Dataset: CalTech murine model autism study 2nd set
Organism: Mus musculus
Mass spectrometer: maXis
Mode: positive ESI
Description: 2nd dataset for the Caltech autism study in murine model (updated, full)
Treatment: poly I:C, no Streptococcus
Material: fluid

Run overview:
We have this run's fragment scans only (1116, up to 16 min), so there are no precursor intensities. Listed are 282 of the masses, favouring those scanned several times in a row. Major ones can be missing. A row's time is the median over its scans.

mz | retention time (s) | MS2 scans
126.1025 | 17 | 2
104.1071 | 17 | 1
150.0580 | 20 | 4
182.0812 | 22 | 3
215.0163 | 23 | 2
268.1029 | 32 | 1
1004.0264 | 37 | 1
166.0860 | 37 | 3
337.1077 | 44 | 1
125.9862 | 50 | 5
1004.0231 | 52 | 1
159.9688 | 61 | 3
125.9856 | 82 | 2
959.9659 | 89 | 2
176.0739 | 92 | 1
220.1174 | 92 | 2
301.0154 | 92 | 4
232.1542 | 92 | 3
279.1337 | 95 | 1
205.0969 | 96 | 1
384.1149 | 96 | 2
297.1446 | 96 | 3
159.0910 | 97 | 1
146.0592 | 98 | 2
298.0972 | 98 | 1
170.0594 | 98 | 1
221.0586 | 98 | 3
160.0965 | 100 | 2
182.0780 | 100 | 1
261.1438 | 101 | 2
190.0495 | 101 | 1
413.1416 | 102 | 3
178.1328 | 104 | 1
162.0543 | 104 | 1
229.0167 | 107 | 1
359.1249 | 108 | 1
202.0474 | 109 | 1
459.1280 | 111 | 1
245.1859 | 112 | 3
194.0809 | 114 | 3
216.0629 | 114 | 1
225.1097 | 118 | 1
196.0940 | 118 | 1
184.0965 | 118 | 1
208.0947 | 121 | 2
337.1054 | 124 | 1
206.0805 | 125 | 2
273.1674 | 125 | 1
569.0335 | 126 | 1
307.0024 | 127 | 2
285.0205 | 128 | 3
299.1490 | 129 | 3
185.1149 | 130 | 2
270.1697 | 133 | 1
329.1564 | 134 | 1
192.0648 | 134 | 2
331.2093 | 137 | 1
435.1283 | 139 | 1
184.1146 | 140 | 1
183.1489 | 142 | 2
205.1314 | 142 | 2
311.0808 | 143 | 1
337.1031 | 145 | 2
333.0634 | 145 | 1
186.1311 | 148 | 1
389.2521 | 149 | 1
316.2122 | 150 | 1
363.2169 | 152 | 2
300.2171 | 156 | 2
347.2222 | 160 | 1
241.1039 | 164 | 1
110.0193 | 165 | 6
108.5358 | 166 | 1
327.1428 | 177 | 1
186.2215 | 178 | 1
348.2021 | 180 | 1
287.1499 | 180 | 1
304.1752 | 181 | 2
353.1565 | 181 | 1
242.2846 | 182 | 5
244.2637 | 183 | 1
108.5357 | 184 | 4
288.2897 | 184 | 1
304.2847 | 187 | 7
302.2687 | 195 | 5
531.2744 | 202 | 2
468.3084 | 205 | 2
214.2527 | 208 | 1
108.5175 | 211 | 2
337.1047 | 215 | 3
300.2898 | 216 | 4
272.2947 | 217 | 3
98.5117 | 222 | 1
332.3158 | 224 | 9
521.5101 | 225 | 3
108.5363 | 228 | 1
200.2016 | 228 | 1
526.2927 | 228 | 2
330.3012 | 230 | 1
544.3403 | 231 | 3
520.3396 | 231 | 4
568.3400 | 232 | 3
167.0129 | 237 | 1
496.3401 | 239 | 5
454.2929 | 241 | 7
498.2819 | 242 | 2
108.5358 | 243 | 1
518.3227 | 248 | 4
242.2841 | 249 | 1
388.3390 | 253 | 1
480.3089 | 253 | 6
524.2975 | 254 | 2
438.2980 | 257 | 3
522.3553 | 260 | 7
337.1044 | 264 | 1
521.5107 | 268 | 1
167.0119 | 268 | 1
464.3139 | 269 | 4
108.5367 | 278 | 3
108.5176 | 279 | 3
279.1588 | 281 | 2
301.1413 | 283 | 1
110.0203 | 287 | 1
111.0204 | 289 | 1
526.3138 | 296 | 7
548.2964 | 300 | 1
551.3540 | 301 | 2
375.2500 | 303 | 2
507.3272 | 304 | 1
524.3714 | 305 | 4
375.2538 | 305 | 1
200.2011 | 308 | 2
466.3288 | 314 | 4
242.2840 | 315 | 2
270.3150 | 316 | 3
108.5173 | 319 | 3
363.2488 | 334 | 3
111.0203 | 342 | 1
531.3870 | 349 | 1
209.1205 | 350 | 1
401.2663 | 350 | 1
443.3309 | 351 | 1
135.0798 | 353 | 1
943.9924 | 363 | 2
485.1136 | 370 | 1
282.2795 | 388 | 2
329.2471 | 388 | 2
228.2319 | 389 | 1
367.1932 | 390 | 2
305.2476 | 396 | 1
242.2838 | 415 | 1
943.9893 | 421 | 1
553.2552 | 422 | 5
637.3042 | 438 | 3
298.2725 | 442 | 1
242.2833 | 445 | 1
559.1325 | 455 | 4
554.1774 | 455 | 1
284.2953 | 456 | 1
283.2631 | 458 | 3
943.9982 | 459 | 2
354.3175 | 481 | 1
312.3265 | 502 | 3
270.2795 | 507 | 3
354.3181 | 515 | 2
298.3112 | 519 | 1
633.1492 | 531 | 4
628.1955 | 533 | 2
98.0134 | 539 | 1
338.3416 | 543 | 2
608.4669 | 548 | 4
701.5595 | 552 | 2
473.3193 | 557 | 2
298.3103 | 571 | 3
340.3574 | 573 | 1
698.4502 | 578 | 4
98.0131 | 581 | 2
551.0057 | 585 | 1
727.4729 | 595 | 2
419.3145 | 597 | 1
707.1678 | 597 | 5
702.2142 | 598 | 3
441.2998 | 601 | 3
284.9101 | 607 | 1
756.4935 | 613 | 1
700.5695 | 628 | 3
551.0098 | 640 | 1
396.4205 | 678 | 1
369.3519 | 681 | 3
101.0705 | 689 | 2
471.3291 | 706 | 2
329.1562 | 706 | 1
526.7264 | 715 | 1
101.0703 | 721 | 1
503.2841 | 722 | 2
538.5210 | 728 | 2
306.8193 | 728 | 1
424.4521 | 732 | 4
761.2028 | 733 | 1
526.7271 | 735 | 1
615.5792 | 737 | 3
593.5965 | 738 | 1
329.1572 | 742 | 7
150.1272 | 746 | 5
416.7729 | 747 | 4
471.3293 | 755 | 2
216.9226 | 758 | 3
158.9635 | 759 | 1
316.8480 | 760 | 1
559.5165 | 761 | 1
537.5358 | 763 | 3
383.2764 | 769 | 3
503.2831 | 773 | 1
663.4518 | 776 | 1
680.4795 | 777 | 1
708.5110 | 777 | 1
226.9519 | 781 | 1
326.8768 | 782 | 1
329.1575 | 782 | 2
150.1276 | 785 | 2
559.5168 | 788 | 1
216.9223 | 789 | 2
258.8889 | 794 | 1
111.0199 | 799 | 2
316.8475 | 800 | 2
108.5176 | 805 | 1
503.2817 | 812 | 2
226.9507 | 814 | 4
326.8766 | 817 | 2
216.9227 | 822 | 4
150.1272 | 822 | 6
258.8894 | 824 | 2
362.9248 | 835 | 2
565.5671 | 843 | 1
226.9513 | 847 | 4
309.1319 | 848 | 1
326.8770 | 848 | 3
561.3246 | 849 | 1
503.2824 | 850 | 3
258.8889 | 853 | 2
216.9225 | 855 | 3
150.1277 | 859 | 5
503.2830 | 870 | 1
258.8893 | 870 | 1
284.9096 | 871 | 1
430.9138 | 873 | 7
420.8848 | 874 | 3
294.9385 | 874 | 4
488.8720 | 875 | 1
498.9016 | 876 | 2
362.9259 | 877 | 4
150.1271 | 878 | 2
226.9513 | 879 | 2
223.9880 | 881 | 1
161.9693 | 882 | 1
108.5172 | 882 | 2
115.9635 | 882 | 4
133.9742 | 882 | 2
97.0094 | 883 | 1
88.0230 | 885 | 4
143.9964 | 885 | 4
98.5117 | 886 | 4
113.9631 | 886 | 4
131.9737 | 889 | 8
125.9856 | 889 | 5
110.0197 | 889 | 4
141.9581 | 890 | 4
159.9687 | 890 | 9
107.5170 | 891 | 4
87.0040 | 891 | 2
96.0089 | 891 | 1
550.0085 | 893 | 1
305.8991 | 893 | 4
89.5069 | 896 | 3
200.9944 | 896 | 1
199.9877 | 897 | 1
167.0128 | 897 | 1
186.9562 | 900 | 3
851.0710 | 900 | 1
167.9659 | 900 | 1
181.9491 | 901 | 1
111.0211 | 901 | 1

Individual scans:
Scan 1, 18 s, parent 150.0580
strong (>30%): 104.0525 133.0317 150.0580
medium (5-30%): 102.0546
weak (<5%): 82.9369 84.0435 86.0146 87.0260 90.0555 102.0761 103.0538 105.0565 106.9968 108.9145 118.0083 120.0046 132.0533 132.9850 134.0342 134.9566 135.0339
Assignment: C5H11NO2S, seen as [M+H]+; assigned to Methionine, CSCCC(N)C(=O)O. (p = 0.91). Class: Carboxylic acids and derivatives.
Candidates for C5H11NO2S [M+H]+, with the chance of each: Methionine, CSCCC(N)C(=O)O, p=0.91; none of these, p=0.09
Peaks: m/z 150.0580 C5H12NO2S+ precursor; m/z 133.0317 C5H9O2S+ (NH3 lost); m/z 104.0525 C4H10NS+ (CH2O2 lost); m/z 102.0546 C4H8NO2+ (CH4S lost)

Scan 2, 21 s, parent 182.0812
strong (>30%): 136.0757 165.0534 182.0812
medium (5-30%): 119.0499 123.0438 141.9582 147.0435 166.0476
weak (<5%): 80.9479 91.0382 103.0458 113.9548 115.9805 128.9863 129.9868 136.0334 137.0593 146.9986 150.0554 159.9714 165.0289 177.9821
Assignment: C9H11NO3, seen as [M+H]+; assigned to Tyrosine, NC(Cc1ccc(O)cc1)C(=O)O. (p = 0.91). Class: Carboxylic acids and derivatives. A better scan would help confirm this.
Candidates for C9H11NO3 [M+H]+, with the chance of each: Tyrosine, NC(Cc1ccc(O)cc1)C(=O)O, p=0.91; none of these, p=0.09
Peaks: m/z 182.0812 C9H12NO3+ precursor; m/z 147.0435 C9H7O2+ (H2O + NH3 lost); m/z 136.0757 C8H10NO+ tyrosine immonium; m/z 123.0438 C7H7O2+ (C2H5NO lost); m/z 119.0499 C8H7O+ (CH5NO2 lost); m/z 91.0382 C3H7O3+ (C6H5N lost)

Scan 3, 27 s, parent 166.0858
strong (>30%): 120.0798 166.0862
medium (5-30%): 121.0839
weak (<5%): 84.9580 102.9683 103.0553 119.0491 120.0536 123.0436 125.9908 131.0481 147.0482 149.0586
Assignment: C9H11NO2, seen as [M+H]+; assigned to Phenylalanine, NC(Cc1ccccc1)C(=O)O. (p = 0.93). Class: Carboxylic acids and derivatives.
Candidates for C9H11NO2 [M+H]+, with the chance of each: Phenylalanine, NC(Cc1ccccc1)C(=O)O, p=0.93; none of these, p=0.07
Peaks: m/z 166.0862 C9H12NO2+ precursor; m/z 131.0481 C9H7O+ (H2O + NH3 lost); m/z 120.0798 C8H10N+ phenylalanine immonium

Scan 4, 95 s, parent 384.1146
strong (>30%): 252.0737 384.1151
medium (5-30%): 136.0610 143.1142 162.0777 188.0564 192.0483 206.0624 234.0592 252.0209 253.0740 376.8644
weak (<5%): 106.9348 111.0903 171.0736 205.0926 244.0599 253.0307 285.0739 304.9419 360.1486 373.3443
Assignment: Level 3: C14H17N5O8 | [M+H]+ | S-N6-succinyladenosine or isomer | O=C(O)CC(Nc1ncnc2c1ncn2C1OC(CO)C(O)C1O)C(=O)O. Compound class: Purine nucleosides.
Peaks: m/z 384.1151 C14H18N5O8+ precursor; m/z 253.0740 C13H9N4O2+; m/z 252.0737 C9H10N5O4+ (C5H8O4 lost); m/z 234.0592 C6H10N4O6+•

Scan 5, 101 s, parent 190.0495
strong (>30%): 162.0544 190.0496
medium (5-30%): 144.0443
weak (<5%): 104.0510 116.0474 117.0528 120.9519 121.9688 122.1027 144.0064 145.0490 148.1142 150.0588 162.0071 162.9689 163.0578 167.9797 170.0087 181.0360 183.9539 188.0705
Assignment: [M+H]+ of C10H7NO3; best candidate, uncertain: Kynurenic acid, O=C(O)c1cc(=O)c2ccccc2[nH]1. A better scan would help confirm this. (p = 0.53).
Candidates for C10H7NO3 [M+H]+, with the chance of each: Kynurenic acid, O=C(O)c1cc(=O)c2ccccc2[nH]1, p=0.53; 8-hydroxy-2-quinolinecarboxylic acid, O=C(O)c1ccc2cccc(O)c2n1, p=0.10; none of these, p=0.37
Peaks: m/z 190.0496 C10H8NO3+ precursor; m/z 162.0544 C9H8NO2+ (CO lost); m/z 144.0443 C9H6NO+ (CH2O2 lost)

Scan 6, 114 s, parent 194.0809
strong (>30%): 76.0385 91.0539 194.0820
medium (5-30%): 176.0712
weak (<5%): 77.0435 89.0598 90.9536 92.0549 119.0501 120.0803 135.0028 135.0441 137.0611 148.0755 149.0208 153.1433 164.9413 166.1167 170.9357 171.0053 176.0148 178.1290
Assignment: Phenylacetylglycine, C10H11NO3, [M+H]+, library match (level 2). SMILES O=C(O)CNC(=O)Cc1ccccc1. Class: Organic acids and derivatives / Carboxylic acids and derivatives.
Peaks: m/z 194.0820 C10H12NO3+ precursor; m/z 176.0712 C10H10NO2+ (H2O lost); m/z 120.0803 C8H10N+ (C2H2O3 lost); m/z 91.0539 C7H7+ benzyl/tropylium; m/z 76.0385 C2H6NO2+ (C8H6O lost)

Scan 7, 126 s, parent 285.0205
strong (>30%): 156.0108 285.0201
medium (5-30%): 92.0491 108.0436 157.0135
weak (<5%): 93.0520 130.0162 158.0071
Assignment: [M+H]+ of C10H9ClN4O2S; best candidate, uncertain: Sulfachloropyridazine, Nc1ccc(S(=O)(=O)Nc2ccc(Cl)nn2)cc1. (p = 0.65). Class: Benzene and substituted derivatives.
Candidates for C10H9ClN4O2S [M+H]+, with the chance of each: Sulfachloropyridazine, Nc1ccc(S(=O)(=O)Nc2ccc(Cl)nn2)cc1, p=0.65; Sulfaclozine, Nc1ccc(S(=O)(=O)Nc2cncc(Cl)n2)cc1, p=0.04; none of these, p=0.31
Peaks: m/z 285.0201 C10H10ClN4O2S+ precursor; m/z 156.0108 C6H6NO2S+ (C4H4ClN3 lost); m/z 108.0436 C6H6NO+ (C4H4ClN3OS lost); m/z 92.0491 C6H6N+ (C4H4ClN3O2S lost)

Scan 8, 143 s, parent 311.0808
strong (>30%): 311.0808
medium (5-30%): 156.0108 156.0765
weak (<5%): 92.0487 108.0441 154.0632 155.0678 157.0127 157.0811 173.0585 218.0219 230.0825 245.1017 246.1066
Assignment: Level 2: Sulfadimethoxine | C12H14N4O4S | [M+H]+ | COc1cc(NS(=O)(=O)c2ccc(N)cc2)nc(OC)n1 Ambiguous: Sulfadoxine (COc1ncnc(NS(=O)(=O)c2ccc(N)cc2)c1OC) fits too. Class: Benzenoids / Benzene and substituted derivatives.
Peaks: m/z 311.0808 C12H15N4O4S+ precursor; m/z 218.0219 C6H8N3O4S+ (C6H7N lost); m/z 156.0765 C6H10N3O2+ (C6H5NO2S lost); m/z 156.0108 C6H6NO2S+ (C6H9N3O2 lost); m/z 108.0441 C6H6NO+; m/z 92.0487 C6H6N+

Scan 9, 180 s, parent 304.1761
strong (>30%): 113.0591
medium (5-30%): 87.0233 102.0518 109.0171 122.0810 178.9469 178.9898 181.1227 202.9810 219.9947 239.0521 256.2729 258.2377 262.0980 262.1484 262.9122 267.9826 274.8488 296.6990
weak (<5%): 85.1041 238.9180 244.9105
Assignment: [M+NH4]+ of C14H22O6; best candidate, uncertain: C=C(C)C(=O)OCCOCCOCCOC(=O)C(=C)C. A better scan would help confirm this. (p = 0.68).
Candidates for C14H22O6 [M+NH4]+, with the chance of each: C=C(C)C(=O)OCCOCCOCCOC(=O)C(=C)C, p=0.68; none of these, p=0.32
Peaks: m/z 181.1227 C11H17O2+ (C3H9NO4 lost); m/z 113.0591 C6H9O2+ (C8H17NO4 lost)

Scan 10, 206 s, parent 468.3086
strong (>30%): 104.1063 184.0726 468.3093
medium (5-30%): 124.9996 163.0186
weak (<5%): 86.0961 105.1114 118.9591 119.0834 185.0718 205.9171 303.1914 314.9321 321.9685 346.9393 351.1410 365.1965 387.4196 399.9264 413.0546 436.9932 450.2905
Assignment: Fragments are those of a lysophosphatidylcholine. Mass fits LPC 14:0, C22H46NO7P, as [M+H]+.
Peaks: m/z 468.3093 C22H47NO7P+ precursor; m/z 184.0726 C5H15NO4P+; m/z 124.9996 C2H6O4P+; m/z 104.1063 C5H14NO+; m/z 86.0961 C5H12N+

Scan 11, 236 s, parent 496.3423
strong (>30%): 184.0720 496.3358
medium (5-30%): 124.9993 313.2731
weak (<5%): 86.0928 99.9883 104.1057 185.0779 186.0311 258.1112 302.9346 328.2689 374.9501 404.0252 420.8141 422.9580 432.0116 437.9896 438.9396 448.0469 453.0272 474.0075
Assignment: Fragments are those of a lysophosphatidylcholine. Mass fits LPC 16:0, C24H50NO7P, as [M+H]+.
Peaks: m/z 496.3358 C24H51NO7P+ precursor; m/z 313.2731 C19H37O3+ (C5H14NO4P lost); m/z 124.9993 C2H6O4P+

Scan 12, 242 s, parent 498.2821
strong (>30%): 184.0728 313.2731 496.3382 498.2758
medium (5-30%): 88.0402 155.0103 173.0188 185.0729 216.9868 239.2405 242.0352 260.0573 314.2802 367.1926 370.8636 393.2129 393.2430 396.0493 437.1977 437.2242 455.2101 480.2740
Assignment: Probably LPS 16:0, C22H44NO9P, as [M+H]+. (p = 0.86).
Peaks: m/z 480.2740 C22H43NO8P+ (H2O lost); m/z 393.2430 C19H38O6P+ (C3H7NO3 lost); m/z 313.2731 C19H37O3+ (C3H8NO6P lost); m/z 184.0728 C5H15NO4P+; m/z 155.0103 C3H8O5P+; m/z 88.0402 C3H6NO2+

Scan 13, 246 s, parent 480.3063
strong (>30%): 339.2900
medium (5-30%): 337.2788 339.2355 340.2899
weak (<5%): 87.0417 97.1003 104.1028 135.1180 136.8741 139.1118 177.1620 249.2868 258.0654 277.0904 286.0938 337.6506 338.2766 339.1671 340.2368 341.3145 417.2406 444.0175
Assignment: lysophosphatidylethanolamine; LPE 18:1; C23H46NO7P; [M+H]+.
Peaks: m/z 339.2900 C21H39O3+ (C2H8NO4P lost); m/z 97.1003 C7H13+

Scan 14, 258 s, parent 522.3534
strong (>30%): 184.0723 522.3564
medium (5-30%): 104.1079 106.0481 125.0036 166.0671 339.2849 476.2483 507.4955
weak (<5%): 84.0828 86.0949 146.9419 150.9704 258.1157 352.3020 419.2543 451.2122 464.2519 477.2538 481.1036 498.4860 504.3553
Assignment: [M+H]+ of LPC 18:1, C26H52NO7P (rule-based lipid annotation).
Peaks: m/z 522.3564 C26H53NO7P+ precursor; m/z 184.0723 C5H15NO4P+; m/z 104.1079 C5H14NO+

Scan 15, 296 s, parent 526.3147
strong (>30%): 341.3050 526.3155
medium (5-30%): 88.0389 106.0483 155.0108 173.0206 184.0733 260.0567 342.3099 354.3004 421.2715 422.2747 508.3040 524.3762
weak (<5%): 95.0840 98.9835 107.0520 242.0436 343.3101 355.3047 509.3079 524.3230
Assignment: [M+H]+ of LPS 18:0, C24H48NO9P. (p = 0.95).
Peaks: m/z 526.3155 C24H49NO9P+ precursor; m/z 508.3040 C24H47NO8P+ (H2O lost); m/z 421.2715 C21H42O6P+ (C3H7NO3 lost); m/z 354.3004 C21H40NO3+ (C3H9O6P lost); m/z 341.3050 C21H41O3+ (C3H8NO6P lost); m/z 184.0733 C5H15NO4P+; m/z 173.0206 C3H10O6P+; m/z 155.0108 C3H8O5P+; m/z 88.0389 C3H6NO2+

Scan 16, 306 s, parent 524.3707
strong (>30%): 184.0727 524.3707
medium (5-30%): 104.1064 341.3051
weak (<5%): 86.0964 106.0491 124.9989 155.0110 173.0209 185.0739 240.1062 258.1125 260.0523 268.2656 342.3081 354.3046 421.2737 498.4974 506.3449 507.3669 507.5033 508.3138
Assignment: lysophosphatidylcholine; LPC 18:0; C26H54NO7P; [M+H]+.
Peaks: m/z 524.3707 C26H55NO7P+ precursor; m/z 421.2737 C21H42O6P+ (C5H13NO lost); m/z 341.3051 C21H41O3+ (C5H14NO4P lost); m/z 184.0727 C5H15NO4P+; m/z 155.0110 C3H8O5P+; m/z 124.9989 C2H6O4P+; m/z 106.0491 C3H8NO3+; m/z 104.1064 C5H14NO+; m/z 86.0964 C5H12N+

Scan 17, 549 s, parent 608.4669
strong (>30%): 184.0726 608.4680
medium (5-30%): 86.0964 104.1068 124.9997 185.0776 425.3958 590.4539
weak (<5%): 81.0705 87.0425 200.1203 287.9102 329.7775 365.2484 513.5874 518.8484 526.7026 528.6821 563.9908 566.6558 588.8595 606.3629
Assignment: lysophosphatidylcholine; LPC 24:0; C32H66NO7P; [M+H]+.
Peaks: m/z 608.4680 C32H67NO7P+ precursor; m/z 590.4539 C32H65NO6P+ (H2O lost); m/z 365.2484 C18H38O5P+; m/z 184.0726 C5H15NO4P+; m/z 124.9997 C2H6O4P+; m/z 104.1068 C5H14NO+; m/z 86.0964 C5H12N+; m/z 81.0705 C6H9+

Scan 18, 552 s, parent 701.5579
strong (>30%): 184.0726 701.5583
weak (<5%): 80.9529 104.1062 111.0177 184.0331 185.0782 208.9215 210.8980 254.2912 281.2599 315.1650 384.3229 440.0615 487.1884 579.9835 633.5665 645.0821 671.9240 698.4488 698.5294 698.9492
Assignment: Fragments are those of a sphingomyelin. Mass fits SM 34:2;O2, C39H77N2O6P, as [M+H]+.
Peaks: m/z 701.5583 C39H78N2O6P+ precursor; m/z 184.0726 C5H15NO4P+

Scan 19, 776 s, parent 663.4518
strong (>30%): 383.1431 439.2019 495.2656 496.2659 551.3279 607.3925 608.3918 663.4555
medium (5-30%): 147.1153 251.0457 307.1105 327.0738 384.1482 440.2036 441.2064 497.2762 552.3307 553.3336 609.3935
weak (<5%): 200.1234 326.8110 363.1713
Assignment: Neutral formula C42H63O4P ([M+H]+); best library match Tris(2,4-di-tert-butylphenyl)phosphate, SMILES CC(C)(C)c1ccc(OP(=O)(Oc2ccc(C(C)(C)C)cc2C(C)(C)C)Oc2ccc(C(C)(C)C)cc2C(C)(C)C)c(C(C)(C)C)c1. (Organic acids and derivatives / Organic phosphoric acids and derivatives).
Peaks: m/z 663.4555 C42H64O4P+ precursor; m/z 607.3925 C38H56O4P+ (C4H8 lost); m/z 551.3279 C34H48O4P+ (C8H16 lost); m/z 495.2656 C30H40O4P+ (C12H24 lost); m/z 439.2019 C26H32O4P+; m/z 383.1431 C22H24O4P+

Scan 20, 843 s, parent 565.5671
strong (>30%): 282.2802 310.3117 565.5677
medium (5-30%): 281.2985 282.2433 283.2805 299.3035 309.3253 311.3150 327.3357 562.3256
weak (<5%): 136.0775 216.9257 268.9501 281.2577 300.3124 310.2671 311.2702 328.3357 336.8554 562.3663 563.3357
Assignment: [M+H]+ of C36H72N2O2; a weak lead is N-[2-(hexadecanoylamino)ethyl]octadecanamide, CCCCCCCCCCCCCCCCCC(=O)NCCNC(=O)CCCCCCCCCCCCCCC or something close to it. (p = 0.52).
Candidates for C36H72N2O2 [M+H]+, with the chance of each: N-[2-(hexadecanoylamino)ethyl]octadecanamide, CCCCCCCCCCCCCCCCCC(=O)NCCNC(=O)CCCCCCCCCCCCCCC, p=0.42; none of these, p=0.58
Peaks: m/z 565.5677 C36H73N2O2+ precursor; m/z 327.3357 C20H43N2O+; m/z 311.2702 C18H35N2O2+; m/z 310.3117 C20H40NO+; m/z 309.3253 C20H41N2+; m/z 282.2802 C18H36NO+; m/z 282.2433 C17H32NO2+

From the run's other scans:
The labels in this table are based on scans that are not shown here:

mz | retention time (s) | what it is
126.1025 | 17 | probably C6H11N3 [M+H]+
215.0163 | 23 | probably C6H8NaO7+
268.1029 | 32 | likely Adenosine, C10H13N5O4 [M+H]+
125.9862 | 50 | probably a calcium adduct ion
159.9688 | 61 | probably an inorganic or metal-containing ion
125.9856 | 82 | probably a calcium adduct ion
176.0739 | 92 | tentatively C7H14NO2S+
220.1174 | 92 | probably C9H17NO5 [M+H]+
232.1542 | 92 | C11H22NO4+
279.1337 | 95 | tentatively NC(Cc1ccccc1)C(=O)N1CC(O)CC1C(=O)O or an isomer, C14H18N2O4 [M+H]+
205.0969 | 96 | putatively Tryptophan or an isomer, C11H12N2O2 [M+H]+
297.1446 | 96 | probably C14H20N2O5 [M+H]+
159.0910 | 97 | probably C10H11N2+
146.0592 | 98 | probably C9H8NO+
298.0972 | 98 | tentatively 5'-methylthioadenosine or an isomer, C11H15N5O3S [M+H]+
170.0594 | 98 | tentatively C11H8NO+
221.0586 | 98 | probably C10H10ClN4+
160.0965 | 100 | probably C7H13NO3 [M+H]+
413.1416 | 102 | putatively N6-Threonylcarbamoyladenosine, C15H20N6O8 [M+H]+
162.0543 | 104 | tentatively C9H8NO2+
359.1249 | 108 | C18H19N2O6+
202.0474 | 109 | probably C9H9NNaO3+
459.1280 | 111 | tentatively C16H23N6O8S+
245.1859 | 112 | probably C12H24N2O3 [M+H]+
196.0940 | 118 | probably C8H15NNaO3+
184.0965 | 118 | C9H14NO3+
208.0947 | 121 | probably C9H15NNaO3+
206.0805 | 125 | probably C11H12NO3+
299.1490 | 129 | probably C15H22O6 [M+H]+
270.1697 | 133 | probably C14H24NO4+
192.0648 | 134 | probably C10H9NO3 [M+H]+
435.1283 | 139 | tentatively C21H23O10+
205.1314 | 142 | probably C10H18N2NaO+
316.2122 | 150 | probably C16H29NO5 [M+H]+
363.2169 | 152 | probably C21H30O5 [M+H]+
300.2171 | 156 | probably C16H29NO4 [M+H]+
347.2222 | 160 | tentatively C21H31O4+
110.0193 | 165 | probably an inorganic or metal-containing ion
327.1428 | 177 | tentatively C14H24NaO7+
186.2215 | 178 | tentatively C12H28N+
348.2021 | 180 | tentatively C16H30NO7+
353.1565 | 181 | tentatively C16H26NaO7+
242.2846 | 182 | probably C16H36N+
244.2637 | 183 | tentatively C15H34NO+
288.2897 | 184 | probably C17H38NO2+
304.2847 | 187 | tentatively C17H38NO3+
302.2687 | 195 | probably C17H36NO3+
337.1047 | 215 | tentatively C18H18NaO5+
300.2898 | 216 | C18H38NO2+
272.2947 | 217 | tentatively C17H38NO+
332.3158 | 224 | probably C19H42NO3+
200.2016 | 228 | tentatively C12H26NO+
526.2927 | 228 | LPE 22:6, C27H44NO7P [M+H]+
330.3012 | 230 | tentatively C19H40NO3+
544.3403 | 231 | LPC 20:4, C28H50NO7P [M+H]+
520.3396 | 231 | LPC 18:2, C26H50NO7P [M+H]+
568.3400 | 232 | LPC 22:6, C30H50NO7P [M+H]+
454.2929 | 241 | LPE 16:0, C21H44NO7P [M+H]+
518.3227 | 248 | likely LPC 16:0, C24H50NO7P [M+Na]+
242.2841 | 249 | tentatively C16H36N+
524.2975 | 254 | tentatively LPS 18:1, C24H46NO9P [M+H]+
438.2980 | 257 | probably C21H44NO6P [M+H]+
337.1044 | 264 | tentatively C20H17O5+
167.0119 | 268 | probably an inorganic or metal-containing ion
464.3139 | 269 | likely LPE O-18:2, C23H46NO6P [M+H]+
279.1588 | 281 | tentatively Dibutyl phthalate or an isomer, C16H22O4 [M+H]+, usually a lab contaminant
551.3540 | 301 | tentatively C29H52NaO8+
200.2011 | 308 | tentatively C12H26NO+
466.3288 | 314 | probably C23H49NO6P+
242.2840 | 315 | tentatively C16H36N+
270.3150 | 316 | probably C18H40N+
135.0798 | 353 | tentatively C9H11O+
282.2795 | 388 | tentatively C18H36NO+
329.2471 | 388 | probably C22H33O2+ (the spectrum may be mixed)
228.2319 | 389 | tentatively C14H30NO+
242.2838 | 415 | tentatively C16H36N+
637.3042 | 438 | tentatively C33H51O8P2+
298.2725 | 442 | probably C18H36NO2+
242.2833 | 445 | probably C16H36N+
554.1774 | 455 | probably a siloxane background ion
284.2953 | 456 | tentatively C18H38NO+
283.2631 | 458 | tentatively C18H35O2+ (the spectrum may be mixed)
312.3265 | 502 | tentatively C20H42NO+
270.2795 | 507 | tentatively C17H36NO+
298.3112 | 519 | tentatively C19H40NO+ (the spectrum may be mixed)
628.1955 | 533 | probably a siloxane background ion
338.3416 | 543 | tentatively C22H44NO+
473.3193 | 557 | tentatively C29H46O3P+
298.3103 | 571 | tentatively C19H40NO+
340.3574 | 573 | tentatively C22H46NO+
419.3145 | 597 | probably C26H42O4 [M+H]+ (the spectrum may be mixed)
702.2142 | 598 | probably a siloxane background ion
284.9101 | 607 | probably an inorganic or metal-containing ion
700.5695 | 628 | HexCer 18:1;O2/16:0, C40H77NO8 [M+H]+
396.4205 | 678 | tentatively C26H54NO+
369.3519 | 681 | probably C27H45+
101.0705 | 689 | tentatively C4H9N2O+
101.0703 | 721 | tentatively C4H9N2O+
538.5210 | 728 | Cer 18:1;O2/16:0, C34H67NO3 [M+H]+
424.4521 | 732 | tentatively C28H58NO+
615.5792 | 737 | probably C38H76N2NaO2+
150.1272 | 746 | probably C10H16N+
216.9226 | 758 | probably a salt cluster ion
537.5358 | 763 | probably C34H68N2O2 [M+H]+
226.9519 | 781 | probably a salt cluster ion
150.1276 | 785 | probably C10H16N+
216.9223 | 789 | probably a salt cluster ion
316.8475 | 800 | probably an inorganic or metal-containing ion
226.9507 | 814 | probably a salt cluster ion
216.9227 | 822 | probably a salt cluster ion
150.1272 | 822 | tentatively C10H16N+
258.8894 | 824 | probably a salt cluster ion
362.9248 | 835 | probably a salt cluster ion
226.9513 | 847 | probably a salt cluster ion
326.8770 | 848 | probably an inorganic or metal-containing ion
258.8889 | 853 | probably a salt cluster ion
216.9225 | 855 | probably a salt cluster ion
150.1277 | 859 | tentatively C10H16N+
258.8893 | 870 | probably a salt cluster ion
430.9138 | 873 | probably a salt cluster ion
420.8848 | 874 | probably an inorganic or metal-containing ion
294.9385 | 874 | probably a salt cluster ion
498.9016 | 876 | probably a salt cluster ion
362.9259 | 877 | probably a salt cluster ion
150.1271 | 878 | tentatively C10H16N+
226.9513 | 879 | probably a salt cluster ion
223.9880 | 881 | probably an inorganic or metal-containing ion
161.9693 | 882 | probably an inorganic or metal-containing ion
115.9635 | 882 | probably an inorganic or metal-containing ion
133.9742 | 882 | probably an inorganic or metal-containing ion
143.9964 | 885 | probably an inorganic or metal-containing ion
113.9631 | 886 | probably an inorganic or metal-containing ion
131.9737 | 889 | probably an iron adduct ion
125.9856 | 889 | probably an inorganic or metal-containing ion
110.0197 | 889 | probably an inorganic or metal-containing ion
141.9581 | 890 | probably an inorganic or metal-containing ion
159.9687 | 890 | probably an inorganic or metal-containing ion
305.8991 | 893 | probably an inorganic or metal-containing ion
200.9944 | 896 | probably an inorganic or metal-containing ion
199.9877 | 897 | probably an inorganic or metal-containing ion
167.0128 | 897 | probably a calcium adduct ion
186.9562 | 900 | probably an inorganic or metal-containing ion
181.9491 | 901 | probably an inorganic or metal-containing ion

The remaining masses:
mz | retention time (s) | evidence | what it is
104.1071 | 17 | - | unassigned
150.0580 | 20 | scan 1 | Methionine, C5H11NO2S [M+H]+
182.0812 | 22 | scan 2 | likely Tyrosine, C9H11NO3 [M+H]+
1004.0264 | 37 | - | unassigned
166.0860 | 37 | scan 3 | Phenylalanine, C9H11NO2 [M+H]+
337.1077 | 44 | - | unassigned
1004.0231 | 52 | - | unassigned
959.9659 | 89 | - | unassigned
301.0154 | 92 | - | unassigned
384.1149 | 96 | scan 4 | tentatively S-N6-succinyladenosine or an isomer, C14H17N5O8 [M+H]+
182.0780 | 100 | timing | probably [M+Na]+ of the molecule that gives 160.0965 (C7H13NO3)
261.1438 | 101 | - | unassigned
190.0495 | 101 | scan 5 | tentatively Kynurenic acid, C10H7NO3 [M+H]+
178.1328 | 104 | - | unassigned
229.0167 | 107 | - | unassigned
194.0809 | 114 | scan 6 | putatively Phenylacetylglycine, C10H11NO3 [M+H]+
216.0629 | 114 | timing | probably [M+Na]+ of the molecule that gives 194.0809 (putatively Phenylacetylglycine)
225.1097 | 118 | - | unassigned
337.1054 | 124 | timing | probably [M+K]+ of the molecule that gives 299.1490 (C15H22O6)
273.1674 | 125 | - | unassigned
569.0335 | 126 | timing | probably [2M+H]+ of the molecule that gives 285.0205 (tentatively Sulfachloropyridazine), often an added standard
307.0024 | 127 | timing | probably [M+Na]+ of the molecule that gives 285.0205 (tentatively Sulfachloropyridazine), often an added standard
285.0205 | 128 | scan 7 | tentatively Sulfachloropyridazine, C10H9ClN4O2S [M+H]+, often an added standard
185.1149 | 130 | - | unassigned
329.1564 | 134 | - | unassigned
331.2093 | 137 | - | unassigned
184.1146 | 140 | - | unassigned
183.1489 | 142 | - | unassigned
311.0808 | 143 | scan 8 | putatively Sulfadimethoxine or an isomer, C12H14N4O4S [M+H]+, often an added standard
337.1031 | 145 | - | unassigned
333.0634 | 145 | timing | probably [M+Na]+ of the molecule that gives 311.0808 (putatively Sulfadimethoxine or an isomer), often an added standard
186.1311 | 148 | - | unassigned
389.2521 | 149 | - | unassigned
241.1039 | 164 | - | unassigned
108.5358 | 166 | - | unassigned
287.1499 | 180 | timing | probably [M+H]+ of the molecule that gives 304.1752 (tentatively C=C(C)C(=O)OCCOCCOCCOC(=O)C(=C)C), usually a lab contaminant
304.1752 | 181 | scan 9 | tentatively C=C(C)C(=O)OCCOCCOCCOC(=O)C(=C)C, C14H22O6 [M+NH4]+, usually a lab contaminant
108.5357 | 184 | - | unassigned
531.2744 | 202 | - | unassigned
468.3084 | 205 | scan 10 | LPC 14:0, C22H46NO7P [M+H]+
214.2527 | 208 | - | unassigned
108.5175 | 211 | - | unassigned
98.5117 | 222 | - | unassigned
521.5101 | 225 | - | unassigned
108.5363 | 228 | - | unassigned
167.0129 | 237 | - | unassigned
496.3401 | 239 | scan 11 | LPC 16:0, C24H50NO7P [M+H]+
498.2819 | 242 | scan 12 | likely LPS 16:0, C22H44NO9P [M+H]+
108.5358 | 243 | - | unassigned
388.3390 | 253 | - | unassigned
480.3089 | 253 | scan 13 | LPE 18:1, C23H46NO7P [M+H]+
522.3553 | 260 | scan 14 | LPC 18:1, C26H52NO7P [M+H]+
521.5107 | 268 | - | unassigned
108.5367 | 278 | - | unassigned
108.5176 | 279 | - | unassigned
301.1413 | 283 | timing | probably [M+Na]+ of the molecule that gives 279.1588 (tentatively Dibutyl phthalate or an isomer), usually a lab contaminant
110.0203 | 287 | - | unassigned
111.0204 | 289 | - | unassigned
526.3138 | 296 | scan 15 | LPS 18:0, C24H48NO9P [M+H]+
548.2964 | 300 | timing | probably [M+Na]+ of the molecule that gives 526.3138 (LPS 18:0)
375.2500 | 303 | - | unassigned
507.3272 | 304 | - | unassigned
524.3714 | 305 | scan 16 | LPC 18:0, C26H54NO7P [M+H]+
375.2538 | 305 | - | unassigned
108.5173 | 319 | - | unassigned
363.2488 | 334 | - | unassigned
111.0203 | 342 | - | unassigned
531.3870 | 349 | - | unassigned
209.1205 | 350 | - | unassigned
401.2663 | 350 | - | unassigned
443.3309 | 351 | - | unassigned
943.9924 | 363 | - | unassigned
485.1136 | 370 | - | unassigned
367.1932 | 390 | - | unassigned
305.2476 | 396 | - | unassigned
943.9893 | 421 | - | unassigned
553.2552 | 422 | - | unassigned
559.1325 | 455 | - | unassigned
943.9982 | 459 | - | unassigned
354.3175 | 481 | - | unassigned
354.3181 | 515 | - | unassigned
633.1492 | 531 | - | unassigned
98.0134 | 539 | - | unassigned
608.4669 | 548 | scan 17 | LPC 24:0, C32H66NO7P [M+H]+
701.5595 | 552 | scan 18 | SM 34:2;O2, C39H77N2O6P [M+H]+
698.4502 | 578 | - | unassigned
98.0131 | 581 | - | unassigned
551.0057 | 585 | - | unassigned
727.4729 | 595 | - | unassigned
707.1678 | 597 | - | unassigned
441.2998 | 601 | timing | probably [M+Na]+ of the molecule that gives 419.3145 (C26H42O4)
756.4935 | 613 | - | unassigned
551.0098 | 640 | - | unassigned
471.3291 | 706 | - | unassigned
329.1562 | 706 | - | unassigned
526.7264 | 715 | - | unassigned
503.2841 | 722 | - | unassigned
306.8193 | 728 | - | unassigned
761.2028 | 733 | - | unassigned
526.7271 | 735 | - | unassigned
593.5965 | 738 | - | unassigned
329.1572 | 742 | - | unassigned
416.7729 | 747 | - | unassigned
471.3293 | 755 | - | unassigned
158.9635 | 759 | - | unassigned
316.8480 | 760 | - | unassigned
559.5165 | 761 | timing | probably [M+Na]+ of the molecule that gives 537.5358 (C34H68N2O2)
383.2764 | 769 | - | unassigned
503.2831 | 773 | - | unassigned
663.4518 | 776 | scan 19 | putatively Tris(2,4-di-tert-butylphenyl)phosphate, C42H63O4P [M+H]+, usually a lab contaminant
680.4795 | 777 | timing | probably [M+NH4]+ of the molecule that gives 663.4518 (putatively Tris(2,4-di-tert-butylphenyl)phosphate), usually a lab contaminant
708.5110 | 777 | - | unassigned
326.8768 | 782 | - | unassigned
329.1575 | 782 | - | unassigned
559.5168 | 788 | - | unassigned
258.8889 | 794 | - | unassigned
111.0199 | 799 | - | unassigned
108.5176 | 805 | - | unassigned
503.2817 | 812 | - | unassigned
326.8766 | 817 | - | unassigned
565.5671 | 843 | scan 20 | tentatively N-[2-(hexadecanoylamino)ethyl]octadecanamide or an isomer, C36H72N2O2 [M+H]+, usually a lab contaminant
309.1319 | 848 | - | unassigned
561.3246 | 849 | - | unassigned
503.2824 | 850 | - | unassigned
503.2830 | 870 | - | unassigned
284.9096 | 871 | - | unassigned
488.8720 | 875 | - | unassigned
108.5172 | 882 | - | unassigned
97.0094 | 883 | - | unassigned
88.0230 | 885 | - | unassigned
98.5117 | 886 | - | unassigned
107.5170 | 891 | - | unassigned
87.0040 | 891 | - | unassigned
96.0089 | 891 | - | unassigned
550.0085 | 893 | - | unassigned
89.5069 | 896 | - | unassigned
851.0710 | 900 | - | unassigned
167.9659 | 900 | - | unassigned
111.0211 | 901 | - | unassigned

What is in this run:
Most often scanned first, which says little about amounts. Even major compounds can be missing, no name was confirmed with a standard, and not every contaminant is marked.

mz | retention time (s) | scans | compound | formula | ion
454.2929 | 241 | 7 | LPE 16:0 | C21H44NO7P | [M+H]+
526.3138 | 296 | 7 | LPS 18:0 | C24H48NO9P | [M+H]+
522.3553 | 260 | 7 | LPC 18:1 | C26H52NO7P | [M+H]+
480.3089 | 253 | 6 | LPE 18:1 | C23H46NO7P | [M+H]+
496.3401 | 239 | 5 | LPC 16:0 | C24H50NO7P | [M+H]+
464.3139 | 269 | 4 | likely LPE O-18:2 | C23H46NO6P | [M+H]+
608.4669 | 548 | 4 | LPC 24:0 | C32H66NO7P | [M+H]+
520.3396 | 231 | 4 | LPC 18:2 | C26H50NO7P | [M+H]+
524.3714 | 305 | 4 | LPC 18:0 | C26H54NO7P | [M+H]+
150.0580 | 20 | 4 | Methionine | C5H11NO2S | [M+H]+
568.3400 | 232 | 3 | LPC 22:6 | C30H50NO7P | [M+H]+
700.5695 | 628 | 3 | HexCer 18:1;O2/16:0 | C40H77NO8 | [M+H]+
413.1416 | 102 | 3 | putatively N6-Threonylcarbamoyladenosine | C15H20N6O8 | [M+H]+
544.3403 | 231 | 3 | LPC 20:4 | C28H50NO7P | [M+H]+
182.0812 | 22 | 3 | likely Tyrosine | C9H11NO3 | [M+H]+
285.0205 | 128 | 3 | tentatively Sulfachloropyridazine, often an added standard | C10H9ClN4O2S | [M+H]+
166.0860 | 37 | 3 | Phenylalanine | C9H11NO2 | [M+H]+
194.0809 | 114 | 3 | putatively Phenylacetylglycine | C10H11NO3 | [M+H]+
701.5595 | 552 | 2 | SM 34:2;O2 | C39H77N2O6P | [M+H]+
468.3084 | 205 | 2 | LPC 14:0 | C22H46NO7P | [M+H]+
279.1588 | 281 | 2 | tentatively Dibutyl phthalate or an isomer, usually a lab contaminant | C16H22O4 | [M+H]+
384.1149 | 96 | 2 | tentatively S-N6-succinyladenosine or an isomer | C14H17N5O8 | [M+H]+
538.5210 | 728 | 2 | Cer 18:1;O2/16:0 | C34H67NO3 | [M+H]+
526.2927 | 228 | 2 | LPE 22:6 | C27H44NO7P | [M+H]+
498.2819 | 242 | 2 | likely LPS 16:0 | C22H44NO9P | [M+H]+
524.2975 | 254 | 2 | tentatively LPS 18:1 | C24H46NO9P | [M+H]+
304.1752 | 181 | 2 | tentatively C=C(C)C(=O)OCCOCCOCCOC(=O)C(=C)C, usually a lab contaminant | C14H22O6 | [M+NH4]+
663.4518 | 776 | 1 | putatively Tris(2,4-di-tert-butylphenyl)phosphate, usually a lab contaminant | C42H63O4P | [M+H]+
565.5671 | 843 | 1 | tentatively N-[2-(hexadecanoylamino)ethyl]octadecanamide or an isomer, usually a lab contaminant | C36H72N2O2 | [M+H]+
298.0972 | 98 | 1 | tentatively 5'-methylthioadenosine or an isomer | C11H15N5O3S | [M+H]+
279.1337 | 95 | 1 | tentatively NC(Cc1ccccc1)C(=O)N1CC(O)CC1C(=O)O or an isomer | C14H18N2O4 | [M+H]+
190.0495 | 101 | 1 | tentatively Kynurenic acid | C10H7NO3 | [M+H]+
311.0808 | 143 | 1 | putatively Sulfadimethoxine or an isomer, often an added standard | C12H14N4O4S | [M+H]+
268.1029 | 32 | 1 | likely Adenosine | C10H13N5O4 | [M+H]+
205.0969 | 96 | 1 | putatively Tryptophan or an isomer | C11H12N2O2 | [M+H]+